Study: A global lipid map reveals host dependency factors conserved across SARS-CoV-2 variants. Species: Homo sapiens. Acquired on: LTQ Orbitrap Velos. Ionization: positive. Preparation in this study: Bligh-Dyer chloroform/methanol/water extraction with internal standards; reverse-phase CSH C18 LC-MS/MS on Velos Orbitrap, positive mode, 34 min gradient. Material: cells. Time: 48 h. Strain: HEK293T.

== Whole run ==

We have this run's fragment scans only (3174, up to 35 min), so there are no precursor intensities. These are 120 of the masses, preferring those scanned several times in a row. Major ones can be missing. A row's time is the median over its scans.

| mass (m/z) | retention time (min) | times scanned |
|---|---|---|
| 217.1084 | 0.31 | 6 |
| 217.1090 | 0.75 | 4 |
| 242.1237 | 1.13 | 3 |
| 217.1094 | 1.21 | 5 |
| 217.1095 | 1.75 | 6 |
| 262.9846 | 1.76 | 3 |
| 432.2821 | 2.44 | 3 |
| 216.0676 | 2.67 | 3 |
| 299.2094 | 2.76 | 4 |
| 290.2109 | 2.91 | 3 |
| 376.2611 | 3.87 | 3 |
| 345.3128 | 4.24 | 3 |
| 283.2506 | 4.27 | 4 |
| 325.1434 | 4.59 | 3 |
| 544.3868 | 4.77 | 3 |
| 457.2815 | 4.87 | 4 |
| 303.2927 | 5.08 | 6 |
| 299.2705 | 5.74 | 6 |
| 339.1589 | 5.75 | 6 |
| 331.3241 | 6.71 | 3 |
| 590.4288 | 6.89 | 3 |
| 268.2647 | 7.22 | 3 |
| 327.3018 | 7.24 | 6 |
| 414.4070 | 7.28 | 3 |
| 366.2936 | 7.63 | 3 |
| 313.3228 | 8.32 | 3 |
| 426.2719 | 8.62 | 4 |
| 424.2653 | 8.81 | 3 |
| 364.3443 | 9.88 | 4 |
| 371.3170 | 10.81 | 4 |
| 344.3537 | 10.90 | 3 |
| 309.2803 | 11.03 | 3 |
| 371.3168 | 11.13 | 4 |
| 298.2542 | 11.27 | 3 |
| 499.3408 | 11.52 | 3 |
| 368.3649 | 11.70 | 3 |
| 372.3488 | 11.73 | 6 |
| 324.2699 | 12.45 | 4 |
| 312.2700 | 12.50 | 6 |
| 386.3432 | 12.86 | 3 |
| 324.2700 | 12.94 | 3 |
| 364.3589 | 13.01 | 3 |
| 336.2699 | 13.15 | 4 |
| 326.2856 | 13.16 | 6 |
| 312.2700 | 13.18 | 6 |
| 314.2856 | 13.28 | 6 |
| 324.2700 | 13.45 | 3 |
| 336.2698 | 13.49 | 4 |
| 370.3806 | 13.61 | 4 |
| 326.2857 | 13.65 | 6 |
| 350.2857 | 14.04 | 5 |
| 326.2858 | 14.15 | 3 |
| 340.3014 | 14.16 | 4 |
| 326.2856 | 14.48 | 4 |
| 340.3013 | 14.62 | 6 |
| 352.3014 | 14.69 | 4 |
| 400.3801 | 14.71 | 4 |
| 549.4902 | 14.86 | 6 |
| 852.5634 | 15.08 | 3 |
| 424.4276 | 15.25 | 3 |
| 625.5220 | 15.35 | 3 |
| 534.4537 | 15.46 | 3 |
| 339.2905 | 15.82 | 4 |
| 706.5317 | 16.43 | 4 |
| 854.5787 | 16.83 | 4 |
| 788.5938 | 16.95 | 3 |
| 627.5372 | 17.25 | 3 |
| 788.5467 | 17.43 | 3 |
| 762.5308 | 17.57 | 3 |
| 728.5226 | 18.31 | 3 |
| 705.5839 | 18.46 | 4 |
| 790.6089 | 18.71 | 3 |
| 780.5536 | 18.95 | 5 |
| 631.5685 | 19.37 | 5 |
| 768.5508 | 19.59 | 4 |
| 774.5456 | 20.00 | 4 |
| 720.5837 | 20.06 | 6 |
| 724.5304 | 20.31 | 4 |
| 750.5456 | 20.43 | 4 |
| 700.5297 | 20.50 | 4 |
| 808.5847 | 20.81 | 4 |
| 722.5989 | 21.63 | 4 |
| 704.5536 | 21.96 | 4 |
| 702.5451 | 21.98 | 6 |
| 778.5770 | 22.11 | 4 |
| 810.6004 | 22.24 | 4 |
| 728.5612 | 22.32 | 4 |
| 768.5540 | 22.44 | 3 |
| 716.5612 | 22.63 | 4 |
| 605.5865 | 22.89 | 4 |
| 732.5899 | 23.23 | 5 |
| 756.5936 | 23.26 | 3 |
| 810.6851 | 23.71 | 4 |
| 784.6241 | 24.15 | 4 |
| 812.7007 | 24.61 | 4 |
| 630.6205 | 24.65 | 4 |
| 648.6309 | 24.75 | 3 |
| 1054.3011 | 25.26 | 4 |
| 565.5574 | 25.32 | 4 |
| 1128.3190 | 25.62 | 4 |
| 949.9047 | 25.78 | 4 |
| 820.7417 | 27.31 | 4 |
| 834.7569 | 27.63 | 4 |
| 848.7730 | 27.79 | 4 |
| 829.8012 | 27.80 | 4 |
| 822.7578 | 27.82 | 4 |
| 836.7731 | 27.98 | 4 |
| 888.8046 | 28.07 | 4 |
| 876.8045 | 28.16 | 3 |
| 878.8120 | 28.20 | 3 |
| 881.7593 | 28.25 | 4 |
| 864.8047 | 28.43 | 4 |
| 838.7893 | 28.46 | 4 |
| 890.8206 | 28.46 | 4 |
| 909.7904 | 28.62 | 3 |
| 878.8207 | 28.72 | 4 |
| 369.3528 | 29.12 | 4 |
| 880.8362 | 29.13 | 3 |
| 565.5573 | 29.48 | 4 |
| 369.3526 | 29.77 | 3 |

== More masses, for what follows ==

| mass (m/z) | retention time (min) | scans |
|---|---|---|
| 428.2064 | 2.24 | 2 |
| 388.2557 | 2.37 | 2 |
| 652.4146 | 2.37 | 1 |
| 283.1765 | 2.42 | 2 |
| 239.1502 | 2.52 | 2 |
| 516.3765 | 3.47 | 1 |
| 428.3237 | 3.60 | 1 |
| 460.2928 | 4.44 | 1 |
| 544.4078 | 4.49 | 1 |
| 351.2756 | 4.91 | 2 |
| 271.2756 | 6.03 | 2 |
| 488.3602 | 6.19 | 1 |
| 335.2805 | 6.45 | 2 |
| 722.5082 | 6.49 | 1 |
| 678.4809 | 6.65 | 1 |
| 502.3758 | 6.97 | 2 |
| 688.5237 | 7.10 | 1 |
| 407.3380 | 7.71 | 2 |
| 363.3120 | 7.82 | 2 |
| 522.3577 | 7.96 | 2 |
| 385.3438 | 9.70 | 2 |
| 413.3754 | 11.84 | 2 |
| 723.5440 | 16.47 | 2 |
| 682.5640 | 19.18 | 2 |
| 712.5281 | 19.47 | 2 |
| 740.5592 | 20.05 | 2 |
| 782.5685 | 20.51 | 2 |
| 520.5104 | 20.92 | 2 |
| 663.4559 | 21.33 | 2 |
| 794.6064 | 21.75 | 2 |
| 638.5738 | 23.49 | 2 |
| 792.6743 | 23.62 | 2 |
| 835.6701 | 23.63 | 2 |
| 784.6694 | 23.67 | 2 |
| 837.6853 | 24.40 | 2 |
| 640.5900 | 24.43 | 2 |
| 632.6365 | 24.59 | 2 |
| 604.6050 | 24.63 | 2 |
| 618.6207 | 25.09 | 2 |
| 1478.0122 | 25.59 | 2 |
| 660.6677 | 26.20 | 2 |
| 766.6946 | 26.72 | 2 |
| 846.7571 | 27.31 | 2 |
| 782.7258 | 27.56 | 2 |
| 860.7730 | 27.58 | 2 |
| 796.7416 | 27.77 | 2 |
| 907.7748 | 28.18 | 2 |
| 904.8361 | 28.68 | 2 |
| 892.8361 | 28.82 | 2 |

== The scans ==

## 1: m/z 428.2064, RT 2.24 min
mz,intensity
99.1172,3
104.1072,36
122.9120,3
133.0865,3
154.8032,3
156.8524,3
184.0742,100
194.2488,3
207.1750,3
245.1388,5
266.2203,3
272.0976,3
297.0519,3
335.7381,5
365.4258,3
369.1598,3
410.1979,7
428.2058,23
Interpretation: Likely the lipid LPC 9:1;O2 (C17H34NO9P, [M+H]+).
Peaks: 104.1072: C5H14NO+; 184.0742: C5H15NO4P+; 245.1388: C12H21O5+; 428.2058: C17H35NO9P+ (precursor)

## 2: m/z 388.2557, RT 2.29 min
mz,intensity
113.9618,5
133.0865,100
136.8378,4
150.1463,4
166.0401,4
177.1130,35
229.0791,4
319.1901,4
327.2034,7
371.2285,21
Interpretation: Best structure, with high confidence: Octaethylene glycol, OCCOCCOCCOCCOCCOCCOCCOCCO (C16H34O9, [M+NH4]+). Likely class: Organooxygen compounds.
Possible structures for C16H34O9 [M+NH4]+ (probability): 90% Octaethylene glycol, OCCOCCOCCOCCOCCOCCOCCOCCO; 10% something else
Peaks: 133.0865: C6H13O3+ (*CCOCCOCCO); 177.1130: C8H17O4+ (*CCOCCOCCOCCO); 327.2034: C14H31O8+ (*OCCOCCOCCOCCOCCOCCOCCO); 371.2285: C16H35O9+ (NH3 lost)

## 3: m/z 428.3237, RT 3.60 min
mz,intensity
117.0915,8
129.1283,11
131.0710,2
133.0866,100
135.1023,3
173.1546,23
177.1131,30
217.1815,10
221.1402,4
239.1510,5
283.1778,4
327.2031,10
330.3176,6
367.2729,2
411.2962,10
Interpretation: [M+NH4]+ of C20H42O8; best candidate, uncertain: CCCCCCOCCOCCOCCOCCOCCOCCOCCO. Likely class: Organooxygen compounds.
Possible structures for C20H42O8 [M+NH4]+ (probability): 51% CCCCCCOCCOCCOCCOCCOCCOCCOCCO; 10% CCC(C)CCOCCOCCOCCOCCOCCOCCOCCO; 6% CC(C)(C)CCOCCOCCOCCOCCOCCOCCOCCO; 3% CCCC(C)COCCOCCOCCOCCOCCOCCOCCO; 30% something else
Peaks: 117.0915: C6H13O2+; 129.1283: C8H17O+; 133.0866: C6H13O3+; 173.1546: C10H21O2+; 177.1131: C8H17O4+; 217.1815: C12H25O3+; 221.1402: C10H21O5+; 327.2031: C14H31O8+; 411.2962: C20H43O8+ (NH3 lost)

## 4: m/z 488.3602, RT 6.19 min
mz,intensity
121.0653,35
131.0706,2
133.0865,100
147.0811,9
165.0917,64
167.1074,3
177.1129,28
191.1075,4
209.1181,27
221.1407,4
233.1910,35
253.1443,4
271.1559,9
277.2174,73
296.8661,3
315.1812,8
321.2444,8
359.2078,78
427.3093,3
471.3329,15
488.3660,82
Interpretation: [M+NH4]+ of C26H46O7, probably CC(C)(C)CC(C)(C)c1ccc(OCCOCCOCCOCCOCCOCCO)cc1. Likely class: Benzene and substituted derivatives.
Possible structures for C26H46O7 [M+NH4]+ (probability): 73% CC(C)(C)CC(C)(C)c1ccc(OCCOCCOCCOCCOCCOCCO)cc1; 27% something else
Peaks: 121.0653: C8H9O+; 147.0811: C10H11O+; 165.0917: C10H13O2+; 209.1181: C12H17O3+; 233.1910: C16H25O+ (*CCOc1ccc(C(C)(C)CC(C)(C)C)cc1); 253.1443: C14H21O4+; 271.1559: C14H23O5+; 315.1812: C16H27O6+; 359.2078: C18H31O7+ (*c1ccc(OCCOCCOCCOCCOCCOCCO)cc1); 471.3329: C26H47O7+ (NH3 lost); 488.3660: C26H50NO7+ (precursor)

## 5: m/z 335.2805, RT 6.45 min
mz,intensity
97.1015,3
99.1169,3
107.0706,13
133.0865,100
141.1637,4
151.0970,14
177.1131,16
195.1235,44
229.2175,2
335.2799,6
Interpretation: [M+H]+ of C18H38O5; a weak lead is 2-[2-[2-(2-decoxyethoxy)ethoxy]ethoxy]ethanol, CCCCCCCCCCOCCOCCOCCOCCO or something close to it. Likely class: Organooxygen compounds.
Peaks: 107.0706: C4H11O3+; 151.0970: C6H15O4+; 195.1235: C8H19O5+; 335.2799: C18H39O5+ (precursor)

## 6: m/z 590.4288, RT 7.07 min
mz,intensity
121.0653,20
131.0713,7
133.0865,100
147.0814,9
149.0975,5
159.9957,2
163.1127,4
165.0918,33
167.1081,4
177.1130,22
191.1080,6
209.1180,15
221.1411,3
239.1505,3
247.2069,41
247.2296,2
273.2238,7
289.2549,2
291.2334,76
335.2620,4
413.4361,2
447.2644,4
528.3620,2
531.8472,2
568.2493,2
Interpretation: [M+NH4]+ of C31H56O9; a weak lead is CCCCCCCCCc1ccc(OCCOCCOCCOCCOCCOCCOCCOCCO)cc1 or something close to it.
Possible structures for C31H56O9 [M+NH4]+ (probability): 29% CCCCCCCCCc1ccc(OCCOCCOCCOCCOCCOCCOCCOCCO)cc1; 4% CCC(C)CCC(CC)c1ccc(OCCOCCOCCOCCOCCOCCOCCOCCO)cc1; 4% CCCCCCC(C)(C)c1ccc(OCCOCCOCCOCCOCCOCCOCCOCCO)cc1; 3% CCCCC(CCCC)c1ccc(OCCOCCOCCOCCOCCOCCOCCOCCO)cc1; 60% something else
Peaks: 121.0653: C8H9O+; 131.0713: C6H11O3+; 147.0814: C10H11O+; 149.0975: C10H13O+; 163.1127: C11H15O+; 165.0918: C10H13O2+; 191.1080: C12H15O2+; 209.1180: C12H17O3+; 247.2069: C17H27O+; 291.2334: C19H31O2+

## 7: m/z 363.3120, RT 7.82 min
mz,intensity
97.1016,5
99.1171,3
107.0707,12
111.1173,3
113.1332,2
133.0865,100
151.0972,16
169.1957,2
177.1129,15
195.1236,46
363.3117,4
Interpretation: Neutral formula C20H42O5 ([M+H]+); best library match 3,6,9,12-Tetraoxatetracosan-1-ol, SMILES CCCCCCCCCCCCOCCOCCOCCOCCO. The spectrum does not place double bonds or branches.
Peaks: 151.0972: C6H15O4+; 169.1957: C12H25+; 195.1236: C8H19O5+; 363.3117: C20H43O5+ (precursor)

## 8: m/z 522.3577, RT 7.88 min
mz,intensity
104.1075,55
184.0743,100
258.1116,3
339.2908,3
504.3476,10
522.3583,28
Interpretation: lysophosphatidylcholine; LPC 18:1; C26H52NO7P; [M+H]+.
Peaks: 104.1075: C5H14NO+; 184.0743: C5H15NO4P+; 504.3476: C26H51NO6P+ (H2O lost); 522.3583: C26H53NO7P+ (precursor)

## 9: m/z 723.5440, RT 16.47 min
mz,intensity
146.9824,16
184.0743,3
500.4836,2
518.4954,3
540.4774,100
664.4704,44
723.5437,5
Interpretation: Tentatively the lipid SM 34:2;O2 (C39H77N2O6P, [M+Na]+).
Peaks: 146.9824: C2H5NaO4P+; 540.4774: C34H63NNaO2+; 664.4704: C36H68NNaO6P+ (C3H9N lost); 723.5437: C39H77N2NaO6P+ (precursor)

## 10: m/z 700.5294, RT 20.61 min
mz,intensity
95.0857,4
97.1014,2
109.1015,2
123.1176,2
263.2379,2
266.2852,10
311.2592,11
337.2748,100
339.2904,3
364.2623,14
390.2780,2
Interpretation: Lipid PE O-34:3 (C39H74NO7P, [M+H]+), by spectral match.
Peaks: 95.0857: C7H11+; 97.1014: C7H13+; 109.1015: C8H13+; 123.1176: C9H15+; 263.2379: C18H31O+; 266.2852: C18H36N+; 337.2748: C21H37O3+; 364.2623: C18H39NO4P+

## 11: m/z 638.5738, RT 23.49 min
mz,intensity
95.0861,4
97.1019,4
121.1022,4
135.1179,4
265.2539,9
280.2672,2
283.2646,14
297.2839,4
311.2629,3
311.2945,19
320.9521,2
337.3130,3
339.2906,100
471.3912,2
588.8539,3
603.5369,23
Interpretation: diacylglycerol; DG 18:1_18:1; C39H72O5; [M+NH4]+. Chain lengths come from the fragments; sn-positions and double-bond positions are open.
Peaks: 97.1019: C7H13+; 121.1022: C9H13+; 265.2539: C18H33O+; 283.2646: C18H35O2+; 339.2906: C21H39O3+; 603.5369: C39H71O4+ (H2O + NH3 lost)

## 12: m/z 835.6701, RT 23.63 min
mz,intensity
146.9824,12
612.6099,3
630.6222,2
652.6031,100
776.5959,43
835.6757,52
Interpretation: Lipid SM 42:2;O2 (C47H93N2O6P, [M+Na]+); chains and positions are not fixed.
Peaks: 146.9824: C2H5NaO4P+; 776.5959: C44H84NNaO6P+ (C3H9N lost); 835.6757: C47H93N2NaO6P+ (precursor)

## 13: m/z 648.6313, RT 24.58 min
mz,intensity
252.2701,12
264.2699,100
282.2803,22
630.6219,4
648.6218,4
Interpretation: Lipid: Cer 18:1;O2/24:1 (C42H81NO3, [M+H]+).
Peaks: 252.2701: C17H34N+; 264.2699: C18H34N+; 282.2803: C18H36NO+

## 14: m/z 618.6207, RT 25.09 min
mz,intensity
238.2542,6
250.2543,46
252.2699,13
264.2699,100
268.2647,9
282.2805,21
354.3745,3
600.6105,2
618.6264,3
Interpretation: ceramide; Cer 41:1;O2; C41H81NO3; [M+H-H2O]+.
Peaks: 238.2542: C16H32N+; 250.2543: C17H32N+; 252.2699: C17H34N+; 264.2699: C18H34N+; 268.2647: C17H34NO+; 282.2805: C18H36NO+; 618.6264: C41H80NO2+ (precursor)

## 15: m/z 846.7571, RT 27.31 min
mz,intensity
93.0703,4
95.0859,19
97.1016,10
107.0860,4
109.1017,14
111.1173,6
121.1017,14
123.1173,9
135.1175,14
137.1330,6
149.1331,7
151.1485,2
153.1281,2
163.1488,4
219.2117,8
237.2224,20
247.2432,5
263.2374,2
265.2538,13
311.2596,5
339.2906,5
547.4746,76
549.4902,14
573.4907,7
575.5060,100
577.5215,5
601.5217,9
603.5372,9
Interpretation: triacylglycerol; TG 50:3; C53H96O6; [M+NH4]+. Only the total of carbons and double bonds is known.
Peaks: 95.0859: C7H11+; 97.1016: C7H13+; 109.1017: C8H13+; 111.1173: C8H15+; 121.1017: C9H13+; 123.1173: C9H15+; 135.1175: C10H15+; 137.1330: C10H17+; 149.1331: C11H17+; 219.2117: C16H27+; 237.2224: C16H29O+; 247.2432: C18H31+; 265.2538: C18H33O+; 311.2596: C19H35O3+; 339.2906: C21H39O3+; 547.4746: C35H63O4+; 549.4902: C35H65O4+; 573.4907: C37H65O4+; 575.5060: C37H67O4+; 577.5215: C37H69O4+; 601.5217: C39H69O4+; 603.5372: C39H71O4+

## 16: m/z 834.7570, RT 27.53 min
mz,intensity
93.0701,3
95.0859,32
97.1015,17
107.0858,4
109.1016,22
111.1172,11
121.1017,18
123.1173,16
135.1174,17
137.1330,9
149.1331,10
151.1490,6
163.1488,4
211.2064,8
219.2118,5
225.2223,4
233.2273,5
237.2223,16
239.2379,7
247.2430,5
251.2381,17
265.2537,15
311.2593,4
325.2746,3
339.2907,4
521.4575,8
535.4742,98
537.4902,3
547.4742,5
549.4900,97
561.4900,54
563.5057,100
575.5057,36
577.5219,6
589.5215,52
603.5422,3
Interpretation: triacylglycerol; TG 49:2; C52H96O6; [M+NH4]+. Sum composition; the individual chains are not resolved.
Peaks: 95.0859: C7H11+; 97.1015: C7H13+; 107.0858: C8H11+; 109.1016: C8H13+; 111.1172: C8H15+; 121.1017: C9H13+; 123.1173: C9H15+; 135.1174: C10H15+; 137.1330: C10H17+; 149.1331: C11H17+; 151.1490: C11H19+; 163.1488: C12H19+; 211.2064: C14H27O+; 219.2118: C16H27+; 233.2273: C17H29+; 237.2223: C16H29O+; 239.2379: C16H31O+; 247.2430: C18H31+; 251.2381: C17H31O+; 265.2537: C18H33O+; 311.2593: C19H35O3+; 521.4575: C33H61O4+; 535.4742: C34H63O4+; 547.4742: C35H63O4+; 549.4900: C35H65O4+; 561.4900: C36H65O4+; 563.5057: C36H67O4+; 575.5057: C37H67O4+; 577.5219: C37H69O4+; 589.5215: C38H69O4+

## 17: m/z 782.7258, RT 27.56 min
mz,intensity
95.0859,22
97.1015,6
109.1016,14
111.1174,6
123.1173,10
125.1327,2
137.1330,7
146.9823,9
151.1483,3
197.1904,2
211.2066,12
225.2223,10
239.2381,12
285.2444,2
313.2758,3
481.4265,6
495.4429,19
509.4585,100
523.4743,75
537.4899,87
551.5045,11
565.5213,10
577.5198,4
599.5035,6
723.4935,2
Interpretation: Lipid: TG 45:0 (C48H92O6, [M+NH4]+). Sum composition; the individual chains are not resolved.
Peaks: 95.0859: C7H11+; 97.1015: C7H13+; 109.1016: C8H13+; 111.1174: C8H15+; 123.1173: C9H15+; 137.1330: C10H17+; 211.2066: C14H27O+; 225.2223: C15H29O+; 239.2381: C16H31O+; 481.4265: C30H57O4+; 495.4429: C31H59O4+; 509.4585: C32H61O4+; 523.4743: C33H63O4+; 537.4899: C34H65O4+; 551.5045: C35H67O4+; 565.5213: C36H69O4+

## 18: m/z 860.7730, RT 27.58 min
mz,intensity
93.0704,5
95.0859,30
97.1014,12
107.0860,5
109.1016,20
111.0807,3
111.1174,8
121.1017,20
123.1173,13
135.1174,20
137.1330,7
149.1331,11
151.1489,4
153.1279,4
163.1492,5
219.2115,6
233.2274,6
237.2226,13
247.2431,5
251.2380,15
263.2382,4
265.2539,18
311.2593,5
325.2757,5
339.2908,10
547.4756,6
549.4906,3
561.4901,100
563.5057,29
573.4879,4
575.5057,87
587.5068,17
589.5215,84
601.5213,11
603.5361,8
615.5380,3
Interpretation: Lipid: TG 51:3 (C54H98O6, [M+NH4]+).
Peaks: 93.0704: C7H9+; 95.0859: C7H11+; 97.1014: C7H13+; 107.0860: C8H11+; 109.1016: C8H13+; 111.1174: C8H15+; 121.1017: C9H13+; 123.1173: C9H15+; 135.1174: C10H15+; 137.1330: C10H17+; 149.1331: C11H17+; 151.1489: C11H19+; 163.1492: C12H19+; 219.2115: C16H27+; 233.2274: C17H29+; 237.2226: C16H29O+; 247.2431: C18H31+; 251.2380: C17H31O+; 265.2539: C18H33O+; 311.2593: C19H35O3+; 325.2757: C20H37O3+; 339.2908: C21H39O3+; 547.4756: C35H63O4+; 561.4901: C36H65O4+; 563.5057: C36H67O4+; 575.5057: C37H67O4+; 587.5068: C38H67O4+; 589.5215: C38H69O4+; 601.5213: C39H69O4+; 603.5361: C39H71O4+

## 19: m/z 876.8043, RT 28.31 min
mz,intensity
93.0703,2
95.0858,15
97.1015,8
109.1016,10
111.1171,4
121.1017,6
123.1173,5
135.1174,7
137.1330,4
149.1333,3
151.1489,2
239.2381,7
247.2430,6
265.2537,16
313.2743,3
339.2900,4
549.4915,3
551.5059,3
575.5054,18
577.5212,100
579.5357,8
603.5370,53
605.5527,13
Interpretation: Level 3: TG 52:2 | C55H102O6 | [M+NH4]+.
Peaks: 95.0858: C7H11+; 97.1015: C7H13+; 109.1016: C8H13+; 121.1017: C9H13+; 123.1173: C9H15+; 135.1174: C10H15+; 239.2381: C16H31O+; 247.2430: C18H31+; 265.2537: C18H33O+; 339.2900: C21H39O3+; 575.5054: C37H67O4+; 577.5212: C37H69O4+; 579.5357: C37H71O4+; 603.5370: C39H71O4+; 605.5527: C39H73O4+

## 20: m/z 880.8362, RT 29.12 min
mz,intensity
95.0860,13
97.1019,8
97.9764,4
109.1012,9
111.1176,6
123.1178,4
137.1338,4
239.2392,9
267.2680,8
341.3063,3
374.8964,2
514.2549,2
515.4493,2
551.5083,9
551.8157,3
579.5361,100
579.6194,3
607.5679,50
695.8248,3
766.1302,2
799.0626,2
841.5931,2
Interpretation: Lipid: TG 52:0 (C55H106O6, [M+NH4]+). Sum composition; the individual chains are not resolved.
Peaks: 95.0860: C7H11+; 97.1019: C7H13+; 109.1012: C8H13+; 111.1176: C8H15+; 123.1178: C9H15+; 137.1338: C10H17+; 579.5361: C37H71O4+; 607.5679: C39H75O4+

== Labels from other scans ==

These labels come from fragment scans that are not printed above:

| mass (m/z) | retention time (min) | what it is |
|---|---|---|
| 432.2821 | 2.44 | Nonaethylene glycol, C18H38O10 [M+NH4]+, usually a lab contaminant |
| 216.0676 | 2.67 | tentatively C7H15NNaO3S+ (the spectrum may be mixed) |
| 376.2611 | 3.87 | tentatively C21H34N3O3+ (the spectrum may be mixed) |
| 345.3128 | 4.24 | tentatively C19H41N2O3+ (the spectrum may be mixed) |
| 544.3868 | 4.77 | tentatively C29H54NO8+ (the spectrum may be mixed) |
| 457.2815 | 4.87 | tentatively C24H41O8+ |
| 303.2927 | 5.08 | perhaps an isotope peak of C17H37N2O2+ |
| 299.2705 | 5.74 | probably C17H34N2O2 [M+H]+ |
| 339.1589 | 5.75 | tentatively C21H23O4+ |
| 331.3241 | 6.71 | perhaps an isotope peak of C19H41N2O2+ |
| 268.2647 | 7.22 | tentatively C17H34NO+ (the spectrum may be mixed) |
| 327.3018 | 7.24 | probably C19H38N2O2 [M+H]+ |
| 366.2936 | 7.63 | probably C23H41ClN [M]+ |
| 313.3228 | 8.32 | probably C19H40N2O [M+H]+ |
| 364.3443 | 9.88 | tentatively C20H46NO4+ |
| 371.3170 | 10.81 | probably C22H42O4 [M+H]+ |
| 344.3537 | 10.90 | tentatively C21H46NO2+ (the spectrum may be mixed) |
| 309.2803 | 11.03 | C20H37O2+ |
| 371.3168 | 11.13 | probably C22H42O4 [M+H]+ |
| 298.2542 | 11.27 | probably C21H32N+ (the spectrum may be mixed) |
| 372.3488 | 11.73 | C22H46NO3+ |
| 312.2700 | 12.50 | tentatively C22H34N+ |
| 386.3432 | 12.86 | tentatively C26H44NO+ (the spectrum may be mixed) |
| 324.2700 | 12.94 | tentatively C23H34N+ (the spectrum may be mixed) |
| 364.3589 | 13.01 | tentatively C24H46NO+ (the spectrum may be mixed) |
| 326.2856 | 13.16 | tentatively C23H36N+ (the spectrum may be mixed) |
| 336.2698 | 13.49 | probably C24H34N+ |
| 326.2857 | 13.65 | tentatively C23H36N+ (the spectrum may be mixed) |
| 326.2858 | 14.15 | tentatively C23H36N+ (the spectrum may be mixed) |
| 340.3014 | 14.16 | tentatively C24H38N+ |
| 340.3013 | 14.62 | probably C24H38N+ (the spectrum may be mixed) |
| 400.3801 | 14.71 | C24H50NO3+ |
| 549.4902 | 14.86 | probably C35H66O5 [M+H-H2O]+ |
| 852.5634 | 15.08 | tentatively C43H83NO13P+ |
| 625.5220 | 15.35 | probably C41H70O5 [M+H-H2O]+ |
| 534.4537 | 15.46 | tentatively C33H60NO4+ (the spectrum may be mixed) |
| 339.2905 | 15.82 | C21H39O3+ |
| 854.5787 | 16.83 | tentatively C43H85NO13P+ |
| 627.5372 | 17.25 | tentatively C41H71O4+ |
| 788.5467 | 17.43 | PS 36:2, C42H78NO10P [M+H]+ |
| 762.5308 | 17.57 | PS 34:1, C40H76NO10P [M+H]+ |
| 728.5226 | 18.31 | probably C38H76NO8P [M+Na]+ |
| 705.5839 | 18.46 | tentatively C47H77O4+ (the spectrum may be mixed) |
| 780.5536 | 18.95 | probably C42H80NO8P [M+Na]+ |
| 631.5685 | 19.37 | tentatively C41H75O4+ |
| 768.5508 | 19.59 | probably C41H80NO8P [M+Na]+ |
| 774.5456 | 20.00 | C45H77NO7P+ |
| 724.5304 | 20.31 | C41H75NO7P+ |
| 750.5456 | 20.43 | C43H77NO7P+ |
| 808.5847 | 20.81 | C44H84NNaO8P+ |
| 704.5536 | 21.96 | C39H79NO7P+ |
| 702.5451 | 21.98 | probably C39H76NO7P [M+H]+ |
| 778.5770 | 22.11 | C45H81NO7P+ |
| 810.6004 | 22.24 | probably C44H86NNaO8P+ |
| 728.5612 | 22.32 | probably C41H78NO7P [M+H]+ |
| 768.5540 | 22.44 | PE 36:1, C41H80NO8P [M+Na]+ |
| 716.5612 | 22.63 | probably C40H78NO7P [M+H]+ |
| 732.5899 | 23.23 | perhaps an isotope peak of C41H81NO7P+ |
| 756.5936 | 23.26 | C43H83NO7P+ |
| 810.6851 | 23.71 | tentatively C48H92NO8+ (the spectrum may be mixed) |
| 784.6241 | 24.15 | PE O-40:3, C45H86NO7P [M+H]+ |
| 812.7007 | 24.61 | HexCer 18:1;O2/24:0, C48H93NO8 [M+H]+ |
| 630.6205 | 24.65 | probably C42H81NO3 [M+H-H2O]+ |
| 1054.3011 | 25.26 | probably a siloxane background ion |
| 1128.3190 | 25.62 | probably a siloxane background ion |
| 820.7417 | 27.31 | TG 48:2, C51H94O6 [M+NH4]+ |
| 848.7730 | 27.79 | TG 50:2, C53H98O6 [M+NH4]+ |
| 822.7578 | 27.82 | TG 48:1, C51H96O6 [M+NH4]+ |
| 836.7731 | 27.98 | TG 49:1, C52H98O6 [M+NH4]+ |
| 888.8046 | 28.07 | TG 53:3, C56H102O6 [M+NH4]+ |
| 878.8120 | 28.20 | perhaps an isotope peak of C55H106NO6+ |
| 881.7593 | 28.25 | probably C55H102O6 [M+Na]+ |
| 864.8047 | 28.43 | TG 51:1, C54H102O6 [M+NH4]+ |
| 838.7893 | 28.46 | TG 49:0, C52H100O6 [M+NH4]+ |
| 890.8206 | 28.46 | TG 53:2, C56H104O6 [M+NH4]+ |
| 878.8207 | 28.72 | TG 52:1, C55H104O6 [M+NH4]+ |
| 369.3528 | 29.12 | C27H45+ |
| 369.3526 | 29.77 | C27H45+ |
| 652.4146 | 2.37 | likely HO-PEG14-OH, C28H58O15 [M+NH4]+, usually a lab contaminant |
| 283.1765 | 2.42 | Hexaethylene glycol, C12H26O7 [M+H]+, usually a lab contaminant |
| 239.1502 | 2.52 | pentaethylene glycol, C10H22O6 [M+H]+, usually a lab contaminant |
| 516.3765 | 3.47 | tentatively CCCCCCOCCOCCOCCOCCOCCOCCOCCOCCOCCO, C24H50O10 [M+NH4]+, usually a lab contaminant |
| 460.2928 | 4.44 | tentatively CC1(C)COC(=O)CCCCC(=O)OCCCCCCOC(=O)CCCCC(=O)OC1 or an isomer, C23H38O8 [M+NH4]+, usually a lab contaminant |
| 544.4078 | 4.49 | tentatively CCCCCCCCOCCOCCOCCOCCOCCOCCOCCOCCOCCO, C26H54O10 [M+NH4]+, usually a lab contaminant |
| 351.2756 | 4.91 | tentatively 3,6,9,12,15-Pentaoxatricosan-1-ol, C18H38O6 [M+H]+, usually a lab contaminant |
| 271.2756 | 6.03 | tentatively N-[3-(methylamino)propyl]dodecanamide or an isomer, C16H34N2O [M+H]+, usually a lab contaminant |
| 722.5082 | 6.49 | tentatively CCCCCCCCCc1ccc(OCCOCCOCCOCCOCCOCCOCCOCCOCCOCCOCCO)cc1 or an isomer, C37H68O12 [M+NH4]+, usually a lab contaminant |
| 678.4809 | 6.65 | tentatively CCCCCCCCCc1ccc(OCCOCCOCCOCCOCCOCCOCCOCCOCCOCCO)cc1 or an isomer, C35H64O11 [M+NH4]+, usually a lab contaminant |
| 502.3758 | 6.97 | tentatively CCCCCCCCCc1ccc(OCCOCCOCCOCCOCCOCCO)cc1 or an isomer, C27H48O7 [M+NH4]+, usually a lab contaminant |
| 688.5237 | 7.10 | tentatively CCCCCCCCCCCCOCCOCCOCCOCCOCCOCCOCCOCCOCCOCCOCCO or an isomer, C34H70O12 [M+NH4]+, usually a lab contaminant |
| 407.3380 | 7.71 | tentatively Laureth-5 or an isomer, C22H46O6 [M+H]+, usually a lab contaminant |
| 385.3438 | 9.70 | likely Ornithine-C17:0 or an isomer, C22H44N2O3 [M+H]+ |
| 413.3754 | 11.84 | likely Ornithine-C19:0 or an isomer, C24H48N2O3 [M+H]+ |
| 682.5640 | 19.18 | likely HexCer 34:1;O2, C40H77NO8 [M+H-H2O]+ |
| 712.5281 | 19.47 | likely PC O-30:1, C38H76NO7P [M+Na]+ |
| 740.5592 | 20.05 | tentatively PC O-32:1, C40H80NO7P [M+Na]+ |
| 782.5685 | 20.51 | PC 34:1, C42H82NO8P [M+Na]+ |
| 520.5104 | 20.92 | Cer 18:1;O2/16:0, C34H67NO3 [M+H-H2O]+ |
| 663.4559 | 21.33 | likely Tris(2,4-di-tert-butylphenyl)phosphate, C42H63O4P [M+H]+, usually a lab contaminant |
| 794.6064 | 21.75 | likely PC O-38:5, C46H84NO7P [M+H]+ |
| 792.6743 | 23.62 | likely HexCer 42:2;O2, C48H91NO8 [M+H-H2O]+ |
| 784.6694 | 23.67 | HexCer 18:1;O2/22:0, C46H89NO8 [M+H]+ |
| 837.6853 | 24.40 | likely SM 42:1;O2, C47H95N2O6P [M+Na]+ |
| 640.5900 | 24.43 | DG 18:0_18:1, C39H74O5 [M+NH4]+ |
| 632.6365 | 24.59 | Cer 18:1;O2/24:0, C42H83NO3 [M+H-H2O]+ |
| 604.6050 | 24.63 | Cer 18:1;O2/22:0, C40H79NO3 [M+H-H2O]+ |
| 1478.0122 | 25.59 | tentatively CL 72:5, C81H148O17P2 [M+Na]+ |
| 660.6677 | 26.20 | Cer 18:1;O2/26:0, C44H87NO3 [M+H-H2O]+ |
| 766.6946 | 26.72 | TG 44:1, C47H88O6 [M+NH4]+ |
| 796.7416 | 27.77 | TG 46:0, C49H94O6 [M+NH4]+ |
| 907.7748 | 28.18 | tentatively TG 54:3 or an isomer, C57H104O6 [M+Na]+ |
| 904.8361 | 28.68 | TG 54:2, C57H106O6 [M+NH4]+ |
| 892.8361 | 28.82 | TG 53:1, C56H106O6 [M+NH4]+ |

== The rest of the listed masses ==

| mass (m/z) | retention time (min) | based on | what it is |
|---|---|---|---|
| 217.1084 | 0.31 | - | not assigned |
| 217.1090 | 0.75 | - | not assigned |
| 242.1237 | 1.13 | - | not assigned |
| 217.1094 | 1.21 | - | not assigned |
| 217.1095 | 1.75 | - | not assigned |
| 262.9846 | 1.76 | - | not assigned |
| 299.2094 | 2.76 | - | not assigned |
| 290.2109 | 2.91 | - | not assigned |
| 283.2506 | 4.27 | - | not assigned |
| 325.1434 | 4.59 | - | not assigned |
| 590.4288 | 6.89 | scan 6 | tentatively CCCCCCCCCc1ccc(OCCOCCOCCOCCOCCOCCOCCOCCO)cc1 or an isomer, C31H56O9 [M+NH4]+, usually a lab contaminant |
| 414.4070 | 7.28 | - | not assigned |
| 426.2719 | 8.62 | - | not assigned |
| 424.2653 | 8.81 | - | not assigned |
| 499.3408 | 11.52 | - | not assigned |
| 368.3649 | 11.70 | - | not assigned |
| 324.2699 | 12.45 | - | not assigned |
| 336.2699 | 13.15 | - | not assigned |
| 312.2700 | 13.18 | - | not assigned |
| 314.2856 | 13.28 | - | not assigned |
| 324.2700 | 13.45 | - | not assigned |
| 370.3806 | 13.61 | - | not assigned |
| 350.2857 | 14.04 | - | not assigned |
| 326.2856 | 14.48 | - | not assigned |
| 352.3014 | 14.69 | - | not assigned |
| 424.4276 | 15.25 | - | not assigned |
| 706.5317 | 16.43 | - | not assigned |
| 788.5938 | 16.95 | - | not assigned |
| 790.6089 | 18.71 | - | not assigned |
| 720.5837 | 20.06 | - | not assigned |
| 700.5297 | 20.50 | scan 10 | putatively PE O-34:3, C39H74NO7P [M+H]+ |
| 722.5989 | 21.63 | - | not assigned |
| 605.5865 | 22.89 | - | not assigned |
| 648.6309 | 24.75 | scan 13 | Cer 18:1;O2/24:1, C42H81NO3 [M+H]+ |
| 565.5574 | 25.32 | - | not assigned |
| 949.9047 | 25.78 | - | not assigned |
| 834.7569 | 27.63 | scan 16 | TG 49:2, C52H96O6 [M+NH4]+ |
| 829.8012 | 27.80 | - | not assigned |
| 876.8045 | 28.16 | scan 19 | TG 52:2, C55H102O6 [M+NH4]+ |
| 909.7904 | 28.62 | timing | probably [M+Na]+ of the molecule that gives 904.8361 (TG 54:2) |
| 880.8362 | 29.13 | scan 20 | TG 52:0, C55H106O6 [M+NH4]+ |
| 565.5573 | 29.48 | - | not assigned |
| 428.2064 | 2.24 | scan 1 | likely LPC 9:1;O2, C17H34NO9P [M+H]+ |
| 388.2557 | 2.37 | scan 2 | Octaethylene glycol, C16H34O9 [M+NH4]+, usually a lab contaminant |
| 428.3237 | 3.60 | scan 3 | tentatively CCCCCCOCCOCCOCCOCCOCCOCCOCCO, C20H42O8 [M+NH4]+, usually a lab contaminant |
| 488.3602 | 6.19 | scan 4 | likely CC(C)(C)CC(C)(C)c1ccc(OCCOCCOCCOCCOCCOCCO)cc1, C26H46O7 [M+NH4]+, usually a lab contaminant |
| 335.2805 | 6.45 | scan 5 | tentatively 2-[2-[2-(2-decoxyethoxy)ethoxy]ethoxy]ethanol or an isomer, C18H38O5 [M+H]+, usually a lab contaminant |
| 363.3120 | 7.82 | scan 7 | putatively 3,6,9,12-Tetraoxatetracosan-1-ol or an isomer, C20H42O5 [M+H]+, usually a lab contaminant |
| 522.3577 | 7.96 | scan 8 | LPC 18:1, C26H52NO7P [M+H]+ |
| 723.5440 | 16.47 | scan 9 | tentatively SM 34:2;O2, C39H77N2O6P [M+Na]+ |
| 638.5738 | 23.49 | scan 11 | DG 18:1_18:1, C39H72O5 [M+NH4]+ |
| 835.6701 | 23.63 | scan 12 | SM 42:2;O2, C47H93N2O6P [M+Na]+ |
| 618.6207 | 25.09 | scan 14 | Cer 41:1;O2, C41H81NO3 [M+H-H2O]+ |
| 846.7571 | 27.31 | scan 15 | TG 50:3, C53H96O6 [M+NH4]+ |
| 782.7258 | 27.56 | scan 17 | TG 45:0, C48H92O6 [M+NH4]+ |
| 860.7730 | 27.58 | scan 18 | TG 51:3, C54H98O6 [M+NH4]+ |

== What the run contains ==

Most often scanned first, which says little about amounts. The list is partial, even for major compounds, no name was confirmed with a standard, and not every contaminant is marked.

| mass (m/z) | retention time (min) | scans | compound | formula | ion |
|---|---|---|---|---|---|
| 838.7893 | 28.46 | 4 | TG 49:0 | C52H100O6 | [M+NH4]+ |
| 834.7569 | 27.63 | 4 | TG 49:2 | C52H96O6 | [M+NH4]+ |
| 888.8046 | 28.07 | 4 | TG 53:3 | C56H102O6 | [M+NH4]+ |
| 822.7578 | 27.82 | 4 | TG 48:1 | C51H96O6 | [M+NH4]+ |
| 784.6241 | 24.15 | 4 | PE O-40:3 | C45H86NO7P | [M+H]+ |
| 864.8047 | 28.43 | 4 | TG 51:1 | C54H102O6 | [M+NH4]+ |
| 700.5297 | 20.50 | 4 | putatively PE O-34:3 | C39H74NO7P | [M+H]+ |
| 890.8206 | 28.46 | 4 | TG 53:2 | C56H104O6 | [M+NH4]+ |
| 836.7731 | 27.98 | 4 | TG 49:1 | C52H98O6 | [M+NH4]+ |
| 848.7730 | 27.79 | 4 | TG 50:2 | C53H98O6 | [M+NH4]+ |
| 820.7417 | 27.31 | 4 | TG 48:2 | C51H94O6 | [M+NH4]+ |
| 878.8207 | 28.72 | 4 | TG 52:1 | C55H104O6 | [M+NH4]+ |
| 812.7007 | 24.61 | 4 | HexCer 18:1;O2/24:0 | C48H93NO8 | [M+H]+ |
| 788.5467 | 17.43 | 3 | PS 36:2 | C42H78NO10P | [M+H]+ |
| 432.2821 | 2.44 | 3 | Nonaethylene glycol, usually a lab contaminant | C18H38O10 | [M+NH4]+ |
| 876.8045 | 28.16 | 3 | TG 52:2 | C55H102O6 | [M+NH4]+ |
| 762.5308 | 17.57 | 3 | PS 34:1 | C40H76NO10P | [M+H]+ |
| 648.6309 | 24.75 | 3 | Cer 18:1;O2/24:1 | C42H81NO3 | [M+H]+ |
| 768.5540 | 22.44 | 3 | PE 36:1 | C41H80NO8P | [M+Na]+ |
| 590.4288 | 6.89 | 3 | tentatively CCCCCCCCCc1ccc(OCCOCCOCCOCCOCCOCCOCCOCCO)cc1 or an isomer, usually a lab contaminant | C31H56O9 | [M+NH4]+ |
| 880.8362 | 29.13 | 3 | TG 52:0 | C55H106O6 | [M+NH4]+ |
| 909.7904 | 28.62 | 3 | TG 54:2 | C57H106O6 | probably [M+Na]+ |
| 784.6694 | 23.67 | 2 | HexCer 18:1;O2/22:0 | C46H89NO8 | [M+H]+ |
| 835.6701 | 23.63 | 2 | SM 42:2;O2 | C47H93N2O6P | [M+Na]+ |
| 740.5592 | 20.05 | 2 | tentatively PC O-32:1 | C40H80NO7P | [M+Na]+ |
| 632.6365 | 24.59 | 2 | Cer 18:1;O2/24:0 | C42H83NO3 | [M+H-H2O]+ |
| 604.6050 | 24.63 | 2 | Cer 18:1;O2/22:0 | C40H79NO3 | [M+H-H2O]+ |
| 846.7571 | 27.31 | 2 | TG 50:3 | C53H96O6 | [M+NH4]+ |
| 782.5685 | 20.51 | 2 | PC 34:1 | C42H82NO8P | [M+Na]+ |
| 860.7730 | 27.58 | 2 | TG 51:3 | C54H98O6 | [M+NH4]+ |
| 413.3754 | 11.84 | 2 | likely Ornithine-C19:0 or an isomer | C24H48N2O3 | [M+H]+ |
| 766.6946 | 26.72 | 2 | TG 44:1 | C47H88O6 | [M+NH4]+ |
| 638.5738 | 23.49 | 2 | DG 18:1_18:1 | C39H72O5 | [M+NH4]+ |
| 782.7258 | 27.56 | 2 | TG 45:0 | C48H92O6 | [M+NH4]+ |
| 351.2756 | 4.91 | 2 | tentatively 3,6,9,12,15-Pentaoxatricosan-1-ol, usually a lab contaminant | C18H38O6 | [M+H]+ |
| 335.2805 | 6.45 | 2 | tentatively 2-[2-[2-(2-decoxyethoxy)ethoxy]ethoxy]ethanol or an isomer, usually a lab contaminant | C18H38O5 | [M+H]+ |
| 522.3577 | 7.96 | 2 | LPC 18:1 | C26H52NO7P | [M+H]+ |
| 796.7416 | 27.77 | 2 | TG 46:0 | C49H94O6 | [M+NH4]+ |
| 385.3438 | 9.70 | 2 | likely Ornithine-C17:0 or an isomer | C22H44N2O3 | [M+H]+ |
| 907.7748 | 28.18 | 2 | tentatively TG 54:3 or an isomer | C57H104O6 | [M+Na]+ |
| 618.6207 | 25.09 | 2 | Cer 41:1;O2 | C41H81NO3 | [M+H-H2O]+ |
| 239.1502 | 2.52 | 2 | pentaethylene glycol, usually a lab contaminant | C10H22O6 | [M+H]+ |
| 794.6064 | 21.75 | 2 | likely PC O-38:5 | C46H84NO7P | [M+H]+ |
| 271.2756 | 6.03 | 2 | tentatively N-[3-(methylamino)propyl]dodecanamide or an isomer, usually a lab contaminant | C16H34N2O | [M+H]+ |
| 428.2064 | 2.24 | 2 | likely LPC 9:1;O2 | C17H34NO9P | [M+H]+ |
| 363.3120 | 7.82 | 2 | putatively 3,6,9,12-Tetraoxatetracosan-1-ol or an isomer, usually a lab contaminant | C20H42O5 | [M+H]+ |
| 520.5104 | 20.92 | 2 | Cer 18:1;O2/16:0 | C34H67NO3 | [M+H-H2O]+ |
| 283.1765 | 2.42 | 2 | Hexaethylene glycol, usually a lab contaminant | C12H26O7 | [M+H]+ |
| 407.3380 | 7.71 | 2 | tentatively Laureth-5 or an isomer, usually a lab contaminant | C22H46O6 | [M+H]+ |
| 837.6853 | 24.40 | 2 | likely SM 42:1;O2 | C47H95N2O6P | [M+Na]+ |
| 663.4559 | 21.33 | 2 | likely Tris(2,4-di-tert-butylphenyl)phosphate, usually a lab contaminant | C42H63O4P | [M+H]+ |
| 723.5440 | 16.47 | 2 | tentatively SM 34:2;O2 | C39H77N2O6P | [M+Na]+ |
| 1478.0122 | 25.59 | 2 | tentatively CL 72:5 | C81H148O17P2 | [M+Na]+ |
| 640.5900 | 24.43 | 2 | DG 18:0_18:1 | C39H74O5 | [M+NH4]+ |
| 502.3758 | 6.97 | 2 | tentatively CCCCCCCCCc1ccc(OCCOCCOCCOCCOCCOCCO)cc1 or an isomer, usually a lab contaminant | C27H48O7 | [M+NH4]+ |
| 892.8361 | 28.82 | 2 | TG 53:1 | C56H106O6 | [M+NH4]+ |
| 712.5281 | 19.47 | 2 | likely PC O-30:1 | C38H76NO7P | [M+Na]+ |
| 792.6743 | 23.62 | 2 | likely HexCer 42:2;O2 | C48H91NO8 | [M+H-H2O]+ |
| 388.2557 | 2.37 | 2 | Octaethylene glycol, usually a lab contaminant | C16H34O9 | [M+NH4]+ |
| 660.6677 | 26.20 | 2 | Cer 18:1;O2/26:0 | C44H87NO3 | [M+H-H2O]+ |
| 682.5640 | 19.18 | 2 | likely HexCer 34:1;O2 | C40H77NO8 | [M+H-H2O]+ |
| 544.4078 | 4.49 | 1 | tentatively CCCCCCCCOCCOCCOCCOCCOCCOCCOCCOCCOCCO, usually a lab contaminant | C26H54O10 | [M+NH4]+ |
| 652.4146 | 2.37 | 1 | likely HO-PEG14-OH, usually a lab contaminant | C28H58O15 | [M+NH4]+ |
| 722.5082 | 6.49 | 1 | tentatively CCCCCCCCCc1ccc(OCCOCCOCCOCCOCCOCCOCCOCCOCCOCCOCCO)cc1 or an isomer, usually a lab contaminant | C37H68O12 | [M+NH4]+ |
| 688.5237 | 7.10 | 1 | tentatively CCCCCCCCCCCCOCCOCCOCCOCCOCCOCCOCCOCCOCCOCCOCCO or an isomer, usually a lab contaminant | C34H70O12 | [M+NH4]+ |
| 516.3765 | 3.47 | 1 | tentatively CCCCCCOCCOCCOCCOCCOCCOCCOCCOCCOCCO, usually a lab contaminant | C24H50O10 | [M+NH4]+ |
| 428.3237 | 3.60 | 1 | tentatively CCCCCCOCCOCCOCCOCCOCCOCCOCCO, usually a lab contaminant | C20H42O8 | [M+NH4]+ |
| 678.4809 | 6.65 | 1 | tentatively CCCCCCCCCc1ccc(OCCOCCOCCOCCOCCOCCOCCOCCOCCOCCO)cc1 or an isomer, usually a lab contaminant | C35H64O11 | [M+NH4]+ |
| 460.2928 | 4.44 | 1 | tentatively CC1(C)COC(=O)CCCCC(=O)OCCCCCCOC(=O)CCCCC(=O)OC1 or an isomer, usually a lab contaminant | C23H38O8 | [M+NH4]+ |
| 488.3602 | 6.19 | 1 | likely CC(C)(C)CC(C)(C)c1ccc(OCCOCCOCCOCCOCCOCCO)cc1, usually a lab contaminant | C26H46O7 | [M+NH4]+ |